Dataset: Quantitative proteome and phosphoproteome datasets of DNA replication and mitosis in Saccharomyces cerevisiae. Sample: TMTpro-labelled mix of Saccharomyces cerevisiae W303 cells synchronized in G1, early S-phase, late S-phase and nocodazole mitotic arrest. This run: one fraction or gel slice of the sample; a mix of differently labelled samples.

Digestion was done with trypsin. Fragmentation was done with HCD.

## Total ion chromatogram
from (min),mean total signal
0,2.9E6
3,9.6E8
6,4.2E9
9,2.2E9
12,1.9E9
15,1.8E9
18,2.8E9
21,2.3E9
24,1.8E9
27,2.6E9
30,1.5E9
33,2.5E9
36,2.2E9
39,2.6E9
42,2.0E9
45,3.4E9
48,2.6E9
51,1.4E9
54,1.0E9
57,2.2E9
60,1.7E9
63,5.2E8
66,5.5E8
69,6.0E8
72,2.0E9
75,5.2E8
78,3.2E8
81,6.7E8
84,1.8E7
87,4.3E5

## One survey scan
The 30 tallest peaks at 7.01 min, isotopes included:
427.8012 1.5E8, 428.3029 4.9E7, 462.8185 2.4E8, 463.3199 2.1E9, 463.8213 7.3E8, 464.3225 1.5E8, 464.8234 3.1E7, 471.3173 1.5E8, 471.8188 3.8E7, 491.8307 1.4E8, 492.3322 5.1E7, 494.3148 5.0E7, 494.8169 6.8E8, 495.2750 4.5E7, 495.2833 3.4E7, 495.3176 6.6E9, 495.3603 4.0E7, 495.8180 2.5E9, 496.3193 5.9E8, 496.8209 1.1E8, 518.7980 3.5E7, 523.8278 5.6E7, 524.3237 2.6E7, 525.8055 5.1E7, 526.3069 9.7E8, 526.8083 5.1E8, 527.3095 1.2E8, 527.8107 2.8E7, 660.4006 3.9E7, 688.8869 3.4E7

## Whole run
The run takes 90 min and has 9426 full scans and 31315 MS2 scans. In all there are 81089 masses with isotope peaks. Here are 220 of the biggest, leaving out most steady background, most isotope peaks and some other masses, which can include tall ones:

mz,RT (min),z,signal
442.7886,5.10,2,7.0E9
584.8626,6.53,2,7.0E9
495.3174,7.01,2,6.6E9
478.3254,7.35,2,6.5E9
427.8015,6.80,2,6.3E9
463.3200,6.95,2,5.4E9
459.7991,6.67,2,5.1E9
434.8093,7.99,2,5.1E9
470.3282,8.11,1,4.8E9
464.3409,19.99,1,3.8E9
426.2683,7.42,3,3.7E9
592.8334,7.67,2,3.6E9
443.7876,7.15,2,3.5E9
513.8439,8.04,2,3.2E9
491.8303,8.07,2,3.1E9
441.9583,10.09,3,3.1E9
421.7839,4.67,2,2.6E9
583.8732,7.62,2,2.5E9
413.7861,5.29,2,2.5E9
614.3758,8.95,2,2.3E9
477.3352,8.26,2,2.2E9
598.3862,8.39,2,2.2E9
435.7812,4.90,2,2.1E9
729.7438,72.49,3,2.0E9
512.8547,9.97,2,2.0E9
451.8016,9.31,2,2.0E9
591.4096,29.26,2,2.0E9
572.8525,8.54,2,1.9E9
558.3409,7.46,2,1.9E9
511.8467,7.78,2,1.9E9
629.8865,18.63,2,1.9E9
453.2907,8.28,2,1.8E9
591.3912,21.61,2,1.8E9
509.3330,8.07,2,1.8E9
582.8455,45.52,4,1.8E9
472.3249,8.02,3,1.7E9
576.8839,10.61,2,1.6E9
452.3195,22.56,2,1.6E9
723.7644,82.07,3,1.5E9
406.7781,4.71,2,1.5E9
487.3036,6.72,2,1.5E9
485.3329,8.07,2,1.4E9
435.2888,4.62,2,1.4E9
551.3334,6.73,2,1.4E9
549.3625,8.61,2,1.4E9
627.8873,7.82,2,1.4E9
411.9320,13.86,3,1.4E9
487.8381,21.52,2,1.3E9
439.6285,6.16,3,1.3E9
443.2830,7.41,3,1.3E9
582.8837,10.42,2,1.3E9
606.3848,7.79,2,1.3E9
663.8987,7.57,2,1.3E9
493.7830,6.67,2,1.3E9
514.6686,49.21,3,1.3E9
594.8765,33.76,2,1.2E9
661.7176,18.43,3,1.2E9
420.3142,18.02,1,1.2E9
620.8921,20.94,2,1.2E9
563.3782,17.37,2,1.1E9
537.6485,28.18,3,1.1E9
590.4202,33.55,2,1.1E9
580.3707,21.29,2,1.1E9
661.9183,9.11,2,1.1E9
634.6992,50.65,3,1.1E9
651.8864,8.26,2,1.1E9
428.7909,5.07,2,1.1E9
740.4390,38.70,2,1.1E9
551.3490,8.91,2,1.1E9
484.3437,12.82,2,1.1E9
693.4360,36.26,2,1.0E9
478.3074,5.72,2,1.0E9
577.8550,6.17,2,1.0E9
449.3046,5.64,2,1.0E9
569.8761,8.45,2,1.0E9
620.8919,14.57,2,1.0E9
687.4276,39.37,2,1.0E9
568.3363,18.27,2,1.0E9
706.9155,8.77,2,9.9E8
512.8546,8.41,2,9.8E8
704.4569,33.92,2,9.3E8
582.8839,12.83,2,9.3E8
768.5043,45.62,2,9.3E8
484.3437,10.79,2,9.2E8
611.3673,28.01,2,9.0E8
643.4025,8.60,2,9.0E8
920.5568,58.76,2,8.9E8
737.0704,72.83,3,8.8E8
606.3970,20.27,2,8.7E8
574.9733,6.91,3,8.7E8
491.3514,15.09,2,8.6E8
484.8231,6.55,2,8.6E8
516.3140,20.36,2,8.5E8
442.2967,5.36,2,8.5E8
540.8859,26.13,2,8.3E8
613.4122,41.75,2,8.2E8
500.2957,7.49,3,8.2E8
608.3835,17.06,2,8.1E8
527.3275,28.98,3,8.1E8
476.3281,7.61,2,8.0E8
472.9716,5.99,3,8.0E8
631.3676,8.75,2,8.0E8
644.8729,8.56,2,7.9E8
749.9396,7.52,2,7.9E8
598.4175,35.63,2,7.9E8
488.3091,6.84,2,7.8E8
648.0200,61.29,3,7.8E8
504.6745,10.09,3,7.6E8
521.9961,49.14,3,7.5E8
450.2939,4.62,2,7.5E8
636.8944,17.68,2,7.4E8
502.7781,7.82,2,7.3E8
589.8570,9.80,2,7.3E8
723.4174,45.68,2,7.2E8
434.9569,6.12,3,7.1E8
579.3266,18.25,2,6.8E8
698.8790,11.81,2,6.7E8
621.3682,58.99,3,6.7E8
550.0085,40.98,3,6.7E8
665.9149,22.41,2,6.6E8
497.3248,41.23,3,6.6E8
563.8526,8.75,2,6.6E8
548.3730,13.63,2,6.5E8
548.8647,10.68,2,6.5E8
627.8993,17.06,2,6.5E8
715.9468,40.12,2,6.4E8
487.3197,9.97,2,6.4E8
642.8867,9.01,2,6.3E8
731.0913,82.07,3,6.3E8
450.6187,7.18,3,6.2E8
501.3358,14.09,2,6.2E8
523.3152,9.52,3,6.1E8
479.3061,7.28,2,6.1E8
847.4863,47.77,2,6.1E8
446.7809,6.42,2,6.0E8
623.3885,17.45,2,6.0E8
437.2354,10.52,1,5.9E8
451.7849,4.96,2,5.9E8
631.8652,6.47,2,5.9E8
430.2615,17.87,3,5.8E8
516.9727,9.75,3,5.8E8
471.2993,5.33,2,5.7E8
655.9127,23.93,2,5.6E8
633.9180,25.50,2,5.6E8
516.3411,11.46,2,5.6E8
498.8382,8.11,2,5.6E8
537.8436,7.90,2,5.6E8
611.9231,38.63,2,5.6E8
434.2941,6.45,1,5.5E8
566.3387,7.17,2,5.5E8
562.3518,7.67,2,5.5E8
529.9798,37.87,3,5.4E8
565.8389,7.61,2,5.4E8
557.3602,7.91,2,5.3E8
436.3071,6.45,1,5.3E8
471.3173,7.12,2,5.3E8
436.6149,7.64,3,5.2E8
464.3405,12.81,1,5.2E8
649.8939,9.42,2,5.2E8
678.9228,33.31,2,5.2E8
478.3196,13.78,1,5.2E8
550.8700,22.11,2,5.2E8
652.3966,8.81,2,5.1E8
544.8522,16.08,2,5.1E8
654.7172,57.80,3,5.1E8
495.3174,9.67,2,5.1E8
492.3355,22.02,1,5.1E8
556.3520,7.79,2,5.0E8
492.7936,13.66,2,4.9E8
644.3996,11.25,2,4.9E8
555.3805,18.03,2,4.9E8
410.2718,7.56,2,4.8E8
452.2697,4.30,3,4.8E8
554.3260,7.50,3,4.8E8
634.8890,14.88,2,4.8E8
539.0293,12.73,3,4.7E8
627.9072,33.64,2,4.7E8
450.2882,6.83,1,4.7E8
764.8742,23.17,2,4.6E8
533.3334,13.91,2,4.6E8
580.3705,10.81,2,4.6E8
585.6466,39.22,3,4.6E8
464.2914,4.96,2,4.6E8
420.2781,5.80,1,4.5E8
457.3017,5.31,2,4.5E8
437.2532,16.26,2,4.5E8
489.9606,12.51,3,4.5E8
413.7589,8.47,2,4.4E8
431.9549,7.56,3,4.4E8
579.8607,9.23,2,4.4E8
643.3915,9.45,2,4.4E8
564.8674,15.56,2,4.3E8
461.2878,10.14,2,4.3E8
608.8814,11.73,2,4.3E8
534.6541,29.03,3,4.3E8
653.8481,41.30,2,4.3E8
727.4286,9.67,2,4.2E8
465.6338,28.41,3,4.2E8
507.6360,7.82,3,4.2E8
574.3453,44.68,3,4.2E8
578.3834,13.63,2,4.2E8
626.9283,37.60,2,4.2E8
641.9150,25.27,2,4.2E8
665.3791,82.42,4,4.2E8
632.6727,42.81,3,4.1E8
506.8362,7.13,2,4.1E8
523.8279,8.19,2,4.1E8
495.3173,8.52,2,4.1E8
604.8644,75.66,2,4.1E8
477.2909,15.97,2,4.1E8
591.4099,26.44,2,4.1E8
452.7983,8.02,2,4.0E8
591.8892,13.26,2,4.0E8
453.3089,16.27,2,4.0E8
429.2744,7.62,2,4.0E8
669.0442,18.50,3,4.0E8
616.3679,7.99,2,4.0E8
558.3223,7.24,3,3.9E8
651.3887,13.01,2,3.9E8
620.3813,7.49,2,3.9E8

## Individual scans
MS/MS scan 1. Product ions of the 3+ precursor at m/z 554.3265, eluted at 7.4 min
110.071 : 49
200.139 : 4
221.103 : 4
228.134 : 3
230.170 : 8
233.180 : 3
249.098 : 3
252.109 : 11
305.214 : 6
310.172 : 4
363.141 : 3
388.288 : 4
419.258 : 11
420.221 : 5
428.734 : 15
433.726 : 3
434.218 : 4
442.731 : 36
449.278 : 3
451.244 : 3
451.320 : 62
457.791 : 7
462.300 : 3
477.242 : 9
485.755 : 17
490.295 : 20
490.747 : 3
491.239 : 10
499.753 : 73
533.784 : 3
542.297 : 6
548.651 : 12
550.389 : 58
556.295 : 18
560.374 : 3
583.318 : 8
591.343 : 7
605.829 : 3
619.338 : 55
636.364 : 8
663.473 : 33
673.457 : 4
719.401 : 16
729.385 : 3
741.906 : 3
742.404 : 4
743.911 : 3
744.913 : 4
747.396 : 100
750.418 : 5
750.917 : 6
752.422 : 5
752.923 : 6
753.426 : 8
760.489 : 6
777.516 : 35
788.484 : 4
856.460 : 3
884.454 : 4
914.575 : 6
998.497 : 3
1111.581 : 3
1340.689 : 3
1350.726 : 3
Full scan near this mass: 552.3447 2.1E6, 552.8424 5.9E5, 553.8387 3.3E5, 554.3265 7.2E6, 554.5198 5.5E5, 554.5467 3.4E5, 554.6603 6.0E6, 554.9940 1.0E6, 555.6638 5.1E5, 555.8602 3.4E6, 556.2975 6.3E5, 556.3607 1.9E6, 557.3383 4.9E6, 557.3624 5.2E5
Fragment ions:
  110.071 imm H
  200.139 NL-CO internal
  228.134 NL internal
  252.109 HN internal
  305.214 cleaved tag
  419.258 b1+
  433.726 b5-H2O++
  434.218 b5-NH3++
  442.731 b5++
  449.278 y5-NH3++
  451.320 y1+
  457.791 y5++
  462.300 a2+
  490.295 b2+
  490.747 b6-H2O++
  491.239 b6-NH3++
  499.753 b6++
  548.651 prec-NH3+++
  550.389 y2+
  556.295 b7++
  591.343 a3+
  605.829 b8++
  619.338 b3+
  663.473 y3+
  719.401 a4+
  729.385 b4-H2O+
  747.396 b4+
  760.489 y4-NH3+
  777.516 y4+
  856.460 a5+
  884.454 b5+
  914.575 y5+
  998.497 b6+
  1111.581 b7+
Rank 1: [+304.2071]-NAEQHNLVK[+304.2071] (confident)

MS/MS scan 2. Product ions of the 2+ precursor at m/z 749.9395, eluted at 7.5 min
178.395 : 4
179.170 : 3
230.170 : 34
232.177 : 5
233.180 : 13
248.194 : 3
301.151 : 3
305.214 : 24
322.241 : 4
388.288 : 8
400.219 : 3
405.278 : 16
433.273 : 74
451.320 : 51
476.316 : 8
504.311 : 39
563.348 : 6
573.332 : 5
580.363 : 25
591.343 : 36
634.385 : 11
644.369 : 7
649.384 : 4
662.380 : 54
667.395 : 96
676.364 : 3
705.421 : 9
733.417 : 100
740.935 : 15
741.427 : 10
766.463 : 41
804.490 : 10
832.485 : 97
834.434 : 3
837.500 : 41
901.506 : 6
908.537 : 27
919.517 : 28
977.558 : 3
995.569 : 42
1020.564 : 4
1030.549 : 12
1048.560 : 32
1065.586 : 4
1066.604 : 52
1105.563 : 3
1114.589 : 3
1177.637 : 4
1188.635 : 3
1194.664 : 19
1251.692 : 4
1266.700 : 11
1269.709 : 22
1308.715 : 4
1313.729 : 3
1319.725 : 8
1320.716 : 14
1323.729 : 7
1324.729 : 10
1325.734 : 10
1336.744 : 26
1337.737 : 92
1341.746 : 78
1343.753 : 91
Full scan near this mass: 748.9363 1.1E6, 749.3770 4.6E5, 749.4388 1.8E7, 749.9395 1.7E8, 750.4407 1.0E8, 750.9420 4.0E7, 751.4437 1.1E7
Fragment ions:
  301.151 ASAA internal
  305.214 cleaved tag
  405.278 a1+
  433.273 b1+
  451.320 y1+
  476.316 a2+
  504.311 b2+
  563.348 a3+
  573.332 b3-H2O+
  580.363 y2+
  591.343 b3+
  634.385 a4+
  644.369 b4-H2O+
  649.384 y3-H2O+
  662.380 b4+
  667.395 y3+
  705.421 a5+
  733.417 b5+
  740.935 prec-H2O++
  741.427 prec-NH3++
  766.463 y4+
  804.490 a6+
  832.485 b6+
  837.500 y5+
  901.506 b7-H2O+
  908.537 y6+
  919.517 b7+
  977.558 y7-H2O+
  995.569 y7+
  1020.564 a8+
  1030.549 b8-H2O+
  1048.560 b8+
  1066.604 y8+
Rank 1: [+304.2071]-QASAAVSEK[+304.2071] (confident)

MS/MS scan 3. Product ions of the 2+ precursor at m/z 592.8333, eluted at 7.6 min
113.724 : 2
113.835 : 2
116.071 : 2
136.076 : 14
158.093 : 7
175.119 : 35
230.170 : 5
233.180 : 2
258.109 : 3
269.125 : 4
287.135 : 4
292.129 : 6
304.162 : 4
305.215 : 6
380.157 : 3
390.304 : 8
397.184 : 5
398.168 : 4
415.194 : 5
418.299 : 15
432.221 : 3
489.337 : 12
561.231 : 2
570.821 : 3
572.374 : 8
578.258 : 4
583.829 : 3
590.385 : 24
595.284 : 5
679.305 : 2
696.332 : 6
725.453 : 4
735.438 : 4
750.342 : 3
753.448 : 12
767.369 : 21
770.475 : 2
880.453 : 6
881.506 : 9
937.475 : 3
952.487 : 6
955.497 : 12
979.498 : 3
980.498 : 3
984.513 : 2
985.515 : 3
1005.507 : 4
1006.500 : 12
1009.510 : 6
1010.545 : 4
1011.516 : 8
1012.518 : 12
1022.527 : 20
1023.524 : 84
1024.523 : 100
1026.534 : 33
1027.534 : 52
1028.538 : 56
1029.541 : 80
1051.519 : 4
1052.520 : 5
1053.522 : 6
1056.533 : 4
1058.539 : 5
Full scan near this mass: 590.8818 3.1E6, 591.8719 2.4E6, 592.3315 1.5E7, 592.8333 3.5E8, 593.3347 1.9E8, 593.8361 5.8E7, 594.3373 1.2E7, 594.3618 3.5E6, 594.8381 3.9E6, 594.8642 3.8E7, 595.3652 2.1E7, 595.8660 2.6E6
Fragment ions:
  136.076 imm Y
  158.093 y1-NH3+
  175.119 y1+
  287.135 y2-NH3+
  304.162 y2+
  305.215 cleaved tag
  390.304 a1+
  415.194 y3-NH3+
  418.299 b1+
  432.221 y3+
  489.337 b2+
  572.374 b3-H2O+
  578.258 y4-NH3+
  583.829 prec-H2O++
  590.385 b3+
  595.284 y4+
  679.305 y5-NH3+
  696.332 y5+
  725.453 a4+
  735.438 b4-H2O+
  750.342 y6-NH3+
  753.448 b4+
  767.369 y6+
  881.506 b5+
  1010.545 b6+
Rank 1: [+304.2071]-IATYQER (confident)

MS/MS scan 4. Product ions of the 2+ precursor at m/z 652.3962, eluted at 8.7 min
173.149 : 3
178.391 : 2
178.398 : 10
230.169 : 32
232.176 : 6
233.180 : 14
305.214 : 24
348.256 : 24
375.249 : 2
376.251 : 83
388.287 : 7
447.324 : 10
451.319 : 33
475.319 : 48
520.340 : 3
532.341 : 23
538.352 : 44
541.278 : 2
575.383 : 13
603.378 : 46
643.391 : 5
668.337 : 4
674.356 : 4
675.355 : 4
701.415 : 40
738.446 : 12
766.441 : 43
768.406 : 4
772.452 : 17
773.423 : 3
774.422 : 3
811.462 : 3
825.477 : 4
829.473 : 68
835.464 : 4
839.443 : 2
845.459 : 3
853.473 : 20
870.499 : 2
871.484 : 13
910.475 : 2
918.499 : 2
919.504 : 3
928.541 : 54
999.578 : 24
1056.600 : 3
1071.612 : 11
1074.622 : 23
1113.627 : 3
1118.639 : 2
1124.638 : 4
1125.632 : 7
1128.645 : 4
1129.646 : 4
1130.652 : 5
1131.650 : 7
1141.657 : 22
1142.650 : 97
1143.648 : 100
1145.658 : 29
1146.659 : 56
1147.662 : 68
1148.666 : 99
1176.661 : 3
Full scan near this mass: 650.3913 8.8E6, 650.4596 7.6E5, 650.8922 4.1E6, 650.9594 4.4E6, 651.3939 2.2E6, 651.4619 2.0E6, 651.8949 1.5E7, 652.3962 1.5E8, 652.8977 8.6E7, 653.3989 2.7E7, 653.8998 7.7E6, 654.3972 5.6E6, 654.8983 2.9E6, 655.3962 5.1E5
Fragment ions:
  305.214 cleaved tag
  348.256 a1+
  376.251 b1+
  447.324 a2+
  451.319 y1+
  475.319 b2+
  520.340 y2-H2O+
  532.341 b3+
  538.352 y2+
  575.383 a4+
  603.378 b4+
  643.391 prec-H2O++
  701.415 y3+
  738.446 a5+
  766.441 b5+
  772.452 y4+
  811.462 y5-H2O+
  825.477 a6+
  829.473 y5+
  835.464 b6-H2O+
  853.473 b6+
  928.541 y6+
Rank 1: [+304.2071]-AVGAYSK[+304.2071] (confident)

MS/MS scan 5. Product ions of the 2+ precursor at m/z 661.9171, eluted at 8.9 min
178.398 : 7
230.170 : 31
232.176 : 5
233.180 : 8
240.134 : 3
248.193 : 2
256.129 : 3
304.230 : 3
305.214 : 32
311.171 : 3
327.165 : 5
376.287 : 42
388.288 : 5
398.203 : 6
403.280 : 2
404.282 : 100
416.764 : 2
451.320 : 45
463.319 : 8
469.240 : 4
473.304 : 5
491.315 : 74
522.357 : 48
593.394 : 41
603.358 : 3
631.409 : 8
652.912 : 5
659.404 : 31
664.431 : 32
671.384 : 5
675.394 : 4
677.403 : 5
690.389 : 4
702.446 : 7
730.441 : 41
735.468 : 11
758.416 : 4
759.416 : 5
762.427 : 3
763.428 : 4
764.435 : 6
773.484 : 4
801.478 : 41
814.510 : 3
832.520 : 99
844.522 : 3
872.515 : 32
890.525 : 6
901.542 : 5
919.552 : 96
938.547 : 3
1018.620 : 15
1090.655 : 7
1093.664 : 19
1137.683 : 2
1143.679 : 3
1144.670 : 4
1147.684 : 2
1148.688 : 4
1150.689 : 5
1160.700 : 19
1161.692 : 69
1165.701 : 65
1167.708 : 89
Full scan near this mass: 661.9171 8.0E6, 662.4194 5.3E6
Fragment ions:
  240.134 PAA internal
  256.129 SPA internal
  305.214 cleaved tag
  311.171 PAAA internal
  327.165 SPAA internal
  376.287 a1+
  404.282 b1+
  416.764 y6++
  451.320 y1+
  463.319 a2+
  473.304 b2-H2O+
  491.315 b2+
  522.357 y2+
  593.394 y3+
  631.409 a4+
  652.912 prec-H2O++
  659.404 b4+
  664.431 y4+
  702.446 a5+
  730.441 b5+
  735.468 y5+
  773.484 a6+
  801.478 b6+
  832.520 y6+
  844.522 a7+
  872.515 b7+
  901.542 y7-H2O+
  919.552 y7+
Rank 1: [+304.2071]-VSPAAAAK[+304.2071] (confident)

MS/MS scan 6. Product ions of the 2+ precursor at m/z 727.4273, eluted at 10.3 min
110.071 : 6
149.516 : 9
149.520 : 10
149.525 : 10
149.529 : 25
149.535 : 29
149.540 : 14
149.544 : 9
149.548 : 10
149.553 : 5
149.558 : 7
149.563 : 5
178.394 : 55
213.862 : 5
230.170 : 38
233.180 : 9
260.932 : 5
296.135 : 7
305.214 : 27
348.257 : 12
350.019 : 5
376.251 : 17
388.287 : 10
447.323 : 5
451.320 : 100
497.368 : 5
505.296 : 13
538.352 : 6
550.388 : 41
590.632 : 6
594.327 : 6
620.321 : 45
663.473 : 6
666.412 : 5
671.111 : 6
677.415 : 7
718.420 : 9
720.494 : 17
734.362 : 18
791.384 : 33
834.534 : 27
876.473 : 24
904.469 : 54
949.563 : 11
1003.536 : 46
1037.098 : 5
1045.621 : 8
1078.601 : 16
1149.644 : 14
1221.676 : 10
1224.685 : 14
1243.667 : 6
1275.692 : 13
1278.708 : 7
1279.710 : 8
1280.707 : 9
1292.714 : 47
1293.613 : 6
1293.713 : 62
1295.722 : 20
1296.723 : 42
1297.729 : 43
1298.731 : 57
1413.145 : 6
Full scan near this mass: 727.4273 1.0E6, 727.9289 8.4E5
Fragment ions:
  305.214 cleaved tag
  348.257 a1+
  376.251 b1+
  451.320 y1+
  505.296 b2+
  550.388 y2+
  620.321 b3+
  663.473 y3+
  718.420 prec-H2O++
  720.494 y4+
  734.362 b4+
  791.384 b5+
  834.534 y5+
  876.473 a6+
  904.469 b6+
  949.563 y6+
  1003.536 b7+
  1078.601 y7+
Rank 1: [+304.2071]-AEDNGIVK[+304.2071] (confident)

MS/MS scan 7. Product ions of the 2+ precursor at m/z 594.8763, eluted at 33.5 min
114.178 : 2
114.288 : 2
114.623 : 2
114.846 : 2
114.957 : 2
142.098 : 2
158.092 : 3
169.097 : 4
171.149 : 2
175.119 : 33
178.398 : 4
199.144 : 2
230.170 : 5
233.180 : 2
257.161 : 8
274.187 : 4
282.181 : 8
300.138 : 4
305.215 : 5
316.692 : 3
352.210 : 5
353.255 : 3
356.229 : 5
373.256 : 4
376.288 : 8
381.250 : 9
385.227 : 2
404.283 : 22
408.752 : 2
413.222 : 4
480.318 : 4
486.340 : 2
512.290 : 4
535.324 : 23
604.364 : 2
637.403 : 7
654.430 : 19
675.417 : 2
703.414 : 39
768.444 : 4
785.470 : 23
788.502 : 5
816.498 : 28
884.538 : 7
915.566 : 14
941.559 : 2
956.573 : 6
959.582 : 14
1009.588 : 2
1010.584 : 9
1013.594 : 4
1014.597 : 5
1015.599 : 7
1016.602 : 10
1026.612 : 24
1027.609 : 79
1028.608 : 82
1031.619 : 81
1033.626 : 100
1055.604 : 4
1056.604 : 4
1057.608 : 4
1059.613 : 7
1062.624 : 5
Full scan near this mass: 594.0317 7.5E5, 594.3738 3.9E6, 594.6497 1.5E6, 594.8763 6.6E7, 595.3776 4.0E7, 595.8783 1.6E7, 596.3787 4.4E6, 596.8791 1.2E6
Fragment ions:
  158.092 y1-NH3+
  175.119 y1+
  257.161 y2-NH3+
  274.187 y2+
  282.181 PAI internal
  300.138 MPA internal
  305.215 cleaved tag
  356.229 y3-NH3+
  373.256 y3+
  376.288 a1+
  381.250 PAIV internal
  404.283 b1+
  413.222 MPAI internal
  480.318 PAIVV internal
  486.340 y4+
  535.324 b2+
  637.403 y6-NH3+
  654.430 y6+
  675.417 a4+
  703.414 b4+
  768.444 y7-NH3+
  785.470 y7+
  788.502 a5+
  816.498 b5+
  915.566 b6+
Rank 1: [+304.2071]-VMPAIVVR (confident)

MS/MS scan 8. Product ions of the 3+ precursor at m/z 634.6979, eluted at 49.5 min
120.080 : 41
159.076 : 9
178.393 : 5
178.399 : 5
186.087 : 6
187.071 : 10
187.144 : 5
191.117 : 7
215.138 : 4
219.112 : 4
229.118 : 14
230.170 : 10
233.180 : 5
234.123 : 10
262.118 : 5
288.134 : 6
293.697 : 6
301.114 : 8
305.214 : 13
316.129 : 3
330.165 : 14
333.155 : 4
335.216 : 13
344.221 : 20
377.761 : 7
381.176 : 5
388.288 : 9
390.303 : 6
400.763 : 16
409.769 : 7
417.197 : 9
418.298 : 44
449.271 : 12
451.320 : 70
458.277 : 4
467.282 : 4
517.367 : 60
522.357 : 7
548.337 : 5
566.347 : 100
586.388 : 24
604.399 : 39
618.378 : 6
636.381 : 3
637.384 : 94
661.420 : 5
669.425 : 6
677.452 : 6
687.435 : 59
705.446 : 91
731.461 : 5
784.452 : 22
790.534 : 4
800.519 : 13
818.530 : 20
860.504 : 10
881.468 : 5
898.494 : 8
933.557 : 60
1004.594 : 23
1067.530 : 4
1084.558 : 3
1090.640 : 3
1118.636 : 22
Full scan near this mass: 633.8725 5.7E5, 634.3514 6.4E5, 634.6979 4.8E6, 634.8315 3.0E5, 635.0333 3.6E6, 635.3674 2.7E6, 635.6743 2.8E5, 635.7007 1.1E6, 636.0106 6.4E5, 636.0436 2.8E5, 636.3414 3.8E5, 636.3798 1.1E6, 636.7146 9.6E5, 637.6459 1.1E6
Fragment ions:
  120.080 imm F
  159.076 DA-CO internal
  186.087 AN internal
  187.071 DA internal
  187.144 TI-CO internal
  191.117 FA-CO internal
  215.138 TI internal
  219.112 FA internal
  229.118 ID internal
  234.123 NF-CO internal
  262.118 NF internal
  301.114 DAN internal
  305.214 cleaved tag
  330.165 TID internal
  333.155 ANF internal
  390.303 a1+
  417.197 STID internal
  418.298 b1+
  451.320 y1+
  517.367 b2+
  548.337 y2-H2O+
  566.347 y2+
  586.388 b3-H2O+
  604.399 b3+
  637.384 y3+
  677.452 a4+
  687.435 b4-H2O+
  705.446 b4+
  784.452 y4+
  790.534 a5+
  800.519 b5-H2O+
  818.530 b5+
  881.468 y5-NH3+
  898.494 y5+
  933.557 b6+
  1004.594 b7+
  1067.530 y7-NH3+
  1084.558 y7+
  1090.640 a8+
  1118.636 b8+
Rank 1: [+304.2071]-LVSTIDANFADK[+304.2071] (confident)

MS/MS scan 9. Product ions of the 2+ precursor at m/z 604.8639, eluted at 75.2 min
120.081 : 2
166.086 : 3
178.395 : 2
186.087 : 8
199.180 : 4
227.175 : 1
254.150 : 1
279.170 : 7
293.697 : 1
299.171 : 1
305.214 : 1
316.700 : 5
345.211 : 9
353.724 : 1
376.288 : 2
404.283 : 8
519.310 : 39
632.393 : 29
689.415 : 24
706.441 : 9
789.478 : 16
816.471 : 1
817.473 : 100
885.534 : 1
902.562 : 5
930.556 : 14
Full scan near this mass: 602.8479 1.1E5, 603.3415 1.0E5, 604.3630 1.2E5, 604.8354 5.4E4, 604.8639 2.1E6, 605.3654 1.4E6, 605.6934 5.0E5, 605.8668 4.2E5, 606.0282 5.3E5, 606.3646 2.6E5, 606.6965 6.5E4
Fragment ions:
  120.081 imm F
  166.086 y1+
  186.087 GQ internal
  199.180 II-CO internal
  227.175 II internal
  279.170 y2+
  299.171 IGQ internal
  305.214 cleaved tag
  376.288 a1+
  404.283 b1+
  519.310 b2+
  632.393 b3+
  689.415 b4+
  789.478 a5+
  817.473 b5+
  902.562 a6+
  930.556 b6+
Rank 1: [+304.2071]-VDIGQIIF (confident)

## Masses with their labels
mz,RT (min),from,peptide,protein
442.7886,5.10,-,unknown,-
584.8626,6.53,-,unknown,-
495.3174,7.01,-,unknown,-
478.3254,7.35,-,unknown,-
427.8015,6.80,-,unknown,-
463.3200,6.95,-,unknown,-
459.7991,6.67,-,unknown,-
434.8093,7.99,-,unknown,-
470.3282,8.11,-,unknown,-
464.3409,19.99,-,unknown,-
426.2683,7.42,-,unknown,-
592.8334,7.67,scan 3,[+304.2071]-IATYQER,TDH3 (or a close relative)
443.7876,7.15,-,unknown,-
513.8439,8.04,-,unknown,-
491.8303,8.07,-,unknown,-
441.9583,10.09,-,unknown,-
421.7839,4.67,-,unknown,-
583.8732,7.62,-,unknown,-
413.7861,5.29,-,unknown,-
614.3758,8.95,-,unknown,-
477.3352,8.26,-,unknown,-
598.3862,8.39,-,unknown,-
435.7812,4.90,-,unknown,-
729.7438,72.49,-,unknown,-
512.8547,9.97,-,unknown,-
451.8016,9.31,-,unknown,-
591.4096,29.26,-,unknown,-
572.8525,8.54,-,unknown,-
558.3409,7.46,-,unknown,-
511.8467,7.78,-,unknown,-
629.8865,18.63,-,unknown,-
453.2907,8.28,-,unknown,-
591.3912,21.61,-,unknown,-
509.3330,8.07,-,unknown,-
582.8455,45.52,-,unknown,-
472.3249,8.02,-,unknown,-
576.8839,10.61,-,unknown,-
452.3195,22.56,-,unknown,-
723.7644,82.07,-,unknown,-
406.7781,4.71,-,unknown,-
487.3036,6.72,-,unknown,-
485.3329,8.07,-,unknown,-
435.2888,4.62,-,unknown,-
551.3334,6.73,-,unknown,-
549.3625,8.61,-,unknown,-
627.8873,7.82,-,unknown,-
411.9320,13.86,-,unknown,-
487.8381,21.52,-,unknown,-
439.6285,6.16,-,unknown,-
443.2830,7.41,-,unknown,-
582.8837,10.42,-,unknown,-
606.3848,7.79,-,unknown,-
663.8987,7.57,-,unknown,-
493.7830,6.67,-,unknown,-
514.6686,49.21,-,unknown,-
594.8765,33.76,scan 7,[+304.2071]-VMPAIVVR,RPL23A
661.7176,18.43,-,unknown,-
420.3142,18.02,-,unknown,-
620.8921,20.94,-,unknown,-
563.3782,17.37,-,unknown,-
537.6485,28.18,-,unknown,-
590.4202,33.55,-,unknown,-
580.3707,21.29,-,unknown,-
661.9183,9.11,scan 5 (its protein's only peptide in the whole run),[+304.2071]-VSPAAAAK[+304.2071],RPS26B (rests on one peptide)
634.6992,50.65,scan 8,[+304.2071]-LVSTIDANFADK[+304.2071],RPL8B (or a close relative)
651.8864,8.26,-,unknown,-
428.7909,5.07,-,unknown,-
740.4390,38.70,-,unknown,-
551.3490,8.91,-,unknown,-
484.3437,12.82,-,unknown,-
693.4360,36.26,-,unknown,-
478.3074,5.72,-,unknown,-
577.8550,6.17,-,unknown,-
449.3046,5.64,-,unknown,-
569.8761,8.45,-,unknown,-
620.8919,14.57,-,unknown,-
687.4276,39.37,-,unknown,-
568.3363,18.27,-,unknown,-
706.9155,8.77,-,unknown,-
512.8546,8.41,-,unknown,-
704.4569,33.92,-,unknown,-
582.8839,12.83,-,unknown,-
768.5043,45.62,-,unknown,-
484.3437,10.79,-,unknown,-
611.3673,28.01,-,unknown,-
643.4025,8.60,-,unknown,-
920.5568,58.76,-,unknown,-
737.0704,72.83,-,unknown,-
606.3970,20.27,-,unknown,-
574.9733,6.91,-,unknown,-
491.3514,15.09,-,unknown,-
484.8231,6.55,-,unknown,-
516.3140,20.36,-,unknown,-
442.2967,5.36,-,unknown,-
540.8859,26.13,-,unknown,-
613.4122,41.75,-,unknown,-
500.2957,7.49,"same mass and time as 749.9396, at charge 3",[+304.2071]-QASAAVSEK[+304.2071],ZEO1
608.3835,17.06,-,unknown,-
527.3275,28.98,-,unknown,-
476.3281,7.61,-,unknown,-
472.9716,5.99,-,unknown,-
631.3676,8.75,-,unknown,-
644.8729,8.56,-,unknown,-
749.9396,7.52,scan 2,[+304.2071]-QASAAVSEK[+304.2071],ZEO1
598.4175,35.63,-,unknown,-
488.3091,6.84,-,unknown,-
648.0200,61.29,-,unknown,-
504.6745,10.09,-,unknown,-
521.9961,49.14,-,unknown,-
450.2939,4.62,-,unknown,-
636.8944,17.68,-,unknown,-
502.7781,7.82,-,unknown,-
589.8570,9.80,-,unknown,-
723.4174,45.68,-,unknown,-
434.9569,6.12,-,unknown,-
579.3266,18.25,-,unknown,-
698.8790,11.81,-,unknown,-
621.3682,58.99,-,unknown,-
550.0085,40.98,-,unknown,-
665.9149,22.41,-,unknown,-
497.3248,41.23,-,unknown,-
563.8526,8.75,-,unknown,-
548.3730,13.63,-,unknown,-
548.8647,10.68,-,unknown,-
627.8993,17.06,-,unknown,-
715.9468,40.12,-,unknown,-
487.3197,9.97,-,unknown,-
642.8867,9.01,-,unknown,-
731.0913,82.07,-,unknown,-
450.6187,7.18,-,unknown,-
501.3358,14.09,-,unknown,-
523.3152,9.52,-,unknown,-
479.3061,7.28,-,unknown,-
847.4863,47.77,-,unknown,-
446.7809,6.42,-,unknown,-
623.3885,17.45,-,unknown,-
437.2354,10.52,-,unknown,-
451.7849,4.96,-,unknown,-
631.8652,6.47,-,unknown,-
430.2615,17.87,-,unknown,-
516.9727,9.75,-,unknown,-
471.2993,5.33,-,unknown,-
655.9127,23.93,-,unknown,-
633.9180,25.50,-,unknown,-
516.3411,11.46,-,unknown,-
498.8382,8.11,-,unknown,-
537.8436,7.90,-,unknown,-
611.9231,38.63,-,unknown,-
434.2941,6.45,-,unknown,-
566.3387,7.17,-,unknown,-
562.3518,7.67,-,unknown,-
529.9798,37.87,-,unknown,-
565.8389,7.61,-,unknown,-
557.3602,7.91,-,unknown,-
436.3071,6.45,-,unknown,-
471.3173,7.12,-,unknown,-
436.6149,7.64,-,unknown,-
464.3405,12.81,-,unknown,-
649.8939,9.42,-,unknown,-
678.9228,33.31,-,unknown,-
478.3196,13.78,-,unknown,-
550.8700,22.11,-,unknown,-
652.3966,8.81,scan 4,[+304.2071]-AVGAYSK[+304.2071],"Protease 1 (P15636) of Achromobacter lyticus, a contaminant"
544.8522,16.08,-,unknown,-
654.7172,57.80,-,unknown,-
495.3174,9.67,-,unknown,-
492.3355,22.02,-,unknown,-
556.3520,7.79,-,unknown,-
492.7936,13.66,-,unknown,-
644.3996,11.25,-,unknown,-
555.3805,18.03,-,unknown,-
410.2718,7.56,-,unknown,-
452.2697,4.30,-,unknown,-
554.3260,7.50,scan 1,[+304.2071]-NAEQHNLVK[+304.2071],RPS20
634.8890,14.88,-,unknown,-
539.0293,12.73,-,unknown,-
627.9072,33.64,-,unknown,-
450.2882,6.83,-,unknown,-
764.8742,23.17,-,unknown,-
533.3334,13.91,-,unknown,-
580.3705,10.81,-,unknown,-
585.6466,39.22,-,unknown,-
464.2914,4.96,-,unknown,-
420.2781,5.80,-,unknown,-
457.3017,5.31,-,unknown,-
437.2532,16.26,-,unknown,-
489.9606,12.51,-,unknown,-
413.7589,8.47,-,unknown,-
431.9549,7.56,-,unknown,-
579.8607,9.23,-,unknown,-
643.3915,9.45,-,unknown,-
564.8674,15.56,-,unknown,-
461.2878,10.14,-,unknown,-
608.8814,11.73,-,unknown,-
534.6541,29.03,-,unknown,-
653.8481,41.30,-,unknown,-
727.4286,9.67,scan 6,[+304.2071]-AEDNGIVK[+304.2071],RPL4A (or a close relative)
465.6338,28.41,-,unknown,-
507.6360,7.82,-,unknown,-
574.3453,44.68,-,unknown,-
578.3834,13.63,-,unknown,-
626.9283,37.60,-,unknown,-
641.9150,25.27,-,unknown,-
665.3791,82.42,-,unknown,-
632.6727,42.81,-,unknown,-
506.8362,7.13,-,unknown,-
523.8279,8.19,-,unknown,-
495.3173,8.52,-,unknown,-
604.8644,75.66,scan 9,[+304.2071]-VDIGQIIF,RPL10
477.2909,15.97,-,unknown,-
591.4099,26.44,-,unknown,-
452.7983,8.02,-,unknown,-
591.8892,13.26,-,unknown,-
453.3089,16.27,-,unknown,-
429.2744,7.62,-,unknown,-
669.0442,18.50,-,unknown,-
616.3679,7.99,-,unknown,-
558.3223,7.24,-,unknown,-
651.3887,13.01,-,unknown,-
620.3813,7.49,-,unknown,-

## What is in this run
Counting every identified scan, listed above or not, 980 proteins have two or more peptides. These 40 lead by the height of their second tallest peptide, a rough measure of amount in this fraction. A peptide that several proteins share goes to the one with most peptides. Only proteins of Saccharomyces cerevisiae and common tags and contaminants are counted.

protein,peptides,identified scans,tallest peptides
"Glyceraldehyde-3-phosphate dehydrogenase 3 (TDH3, P00359)",29,74,4.6E9 3.6E9 5.8E8
"Large ribosomal subunit protein uL2B (RPL2B, P0CX46)",26,32,2.6E9 2.2E9 1.6E8
"Large ribosomal subunit protein uL14A (RPL23A, P0CX41)",14,39,1.8E9 1.2E9 3.9E7
"Small ribosomal subunit protein eS24A (RPS24A, P0CX31)",8,10,2.0E9 7.6E8 3.7E7
"Large ribosomal subunit protein eL8B (RPL8B, P29453)",21,35,1.1E9 6.4E8 2.2E8
"Large ribosomal subunit protein eL27A (RPL27A, P0C2H6) (or a close relative)",10,12,8.9E8 4.4E8 4.1E8
"Large ribosomal subunit protein uL4A (RPL4A, P10664) (or a close relative)",17,19,5.4E8 4.3E8 4.2E8
"Small ribosomal subunit protein uS10 (RPS20, P38701)",9,12,4.8E8 4.3E8 1.3E8
"Large ribosomal subunit protein uL11A (RPL12A, P0CX53)",15,21,6.1E8 4.1E8 2.6E8
"Cytochrome c isoform 1 (CYC1, P00044)",5,6,1.9E9 4.0E8 2.8E7
"Large ribosomal subunit protein eL38 (RPL38, P49167)",4,14,7.8E8 3.9E8 2.8E7
"Enolase 2 (ENO2, P00925)",22,34,3.8E8 3.7E8 2.3E8
"Large ribosomal subunit protein uL24B (RPL26B, P53221)",8,15,9.8E8 3.5E8 1.5E8
"Large ribosomal subunit protein uL16 (RPL10, P41805)",14,22,4.1E8 3.3E8 2.3E8
"Large ribosomal subunit protein eL13B (RPL13B, P40212)",15,17,4.9E8 3.1E8 2.5E8
"Large ribosomal subunit protein eL36A (RPL36A, P05745)",10,15,8.1E8 2.5E8 1.6E8
"Small ribosomal subunit protein uS4B (RPS9B, P05755)",14,17,1.3E9 2.4E8 1.3E8
"Thioredoxin-1 (TRX1, P22217)",5,15,3.6E8 2.3E8 4.3E7
"RNA annealing protein YRA1 (YRA1, Q12159)",10,14,2.8E8 2.2E8 5.2E7
"Elongation factor 1-alpha (TEF1, P02994)",16,17,7.8E8 2.1E8 1.2E8
"Acyl-CoA-binding protein (ACB1, P31787)",11,12,5.4E8 2.1E8 5.9E7
"Large ribosomal subunit protein eL19A (RPL19A, P0CX82)",10,10,2.7E8 2.1E8 7.0E7
"Phosphoglycerate mutase 1 (GPM1, P00950)",22,29,5.1E8 2.0E8 1.3E8
"FK506-binding protein 1 (FPR1, P20081)",9,9,2.1E8 1.9E8 5.5E7
"Small ribosomal subunit protein uS15 (RPS13, P05756)",10,11,1.4E9 1.8E8 1.2E8
"Small ribosomal subunit protein eS25A (RPS25A, Q3E792) (or a close relative)",9,13,3.9E8 1.7E8 7.5E7
"Large ribosomal subunit protein eL14A (RPL14A, P36105) (or a close relative)",4,5,1.2E9 1.6E8 9.4E7
"Adenylate kinase (ADK1, P07170)",8,19,4.5E8 1.5E8 4.2E7
"Large ribosomal subunit protein uL29A (RPL35A, P0CX84)",10,10,2.0E8 1.5E8 1.1E8
"ATP synthase subunit 5, mitochondrial (ATP5, P09457)",9,10,3.5E8 1.5E8 1.1E8
"Small ribosomal subunit protein uS17A (RPS11A, P0CX47)",6,7,1.6E8 1.5E8 4.9E7
"Small ribosomal subunit protein uS13A (RPS18A, P0CX55)",5,6,7.4E8 1.5E8 2.6E7
"Heat shock protein SSA1 (SSA1, P10591)",24,29,1.6E8 1.4E8 5.8E7
"Phosphoglycerate kinase (PGK1, P00560)",20,23,6.0E8 1.4E8 1.2E8
"GrpE protein homolog, mitochondrial (MGE1, P38523)",8,9,1.6E8 1.4E8 7.0E7
"Translationally-controlled tumor protein homolog (TMA19, P35691)",2,4,2.2E8 1.4E8
"Small ribosomal subunit protein uS11A (RPS14A, P06367) (or a close relative)",12,42,2.4E9 1.2E8 3.4E7
"Suppressor protein STM1 (STM1, P39015)",18,30,1.7E8 1.2E8 8.3E7
"Multiprotein-bridging factor 1 (MBF1, O14467)",11,13,1.5E8 1.2E8 5.5E7
"Large ribosomal subunit protein eL31A (RPL31A, P0C2H8)",7,8,1.5E8 1.2E8 3.1E7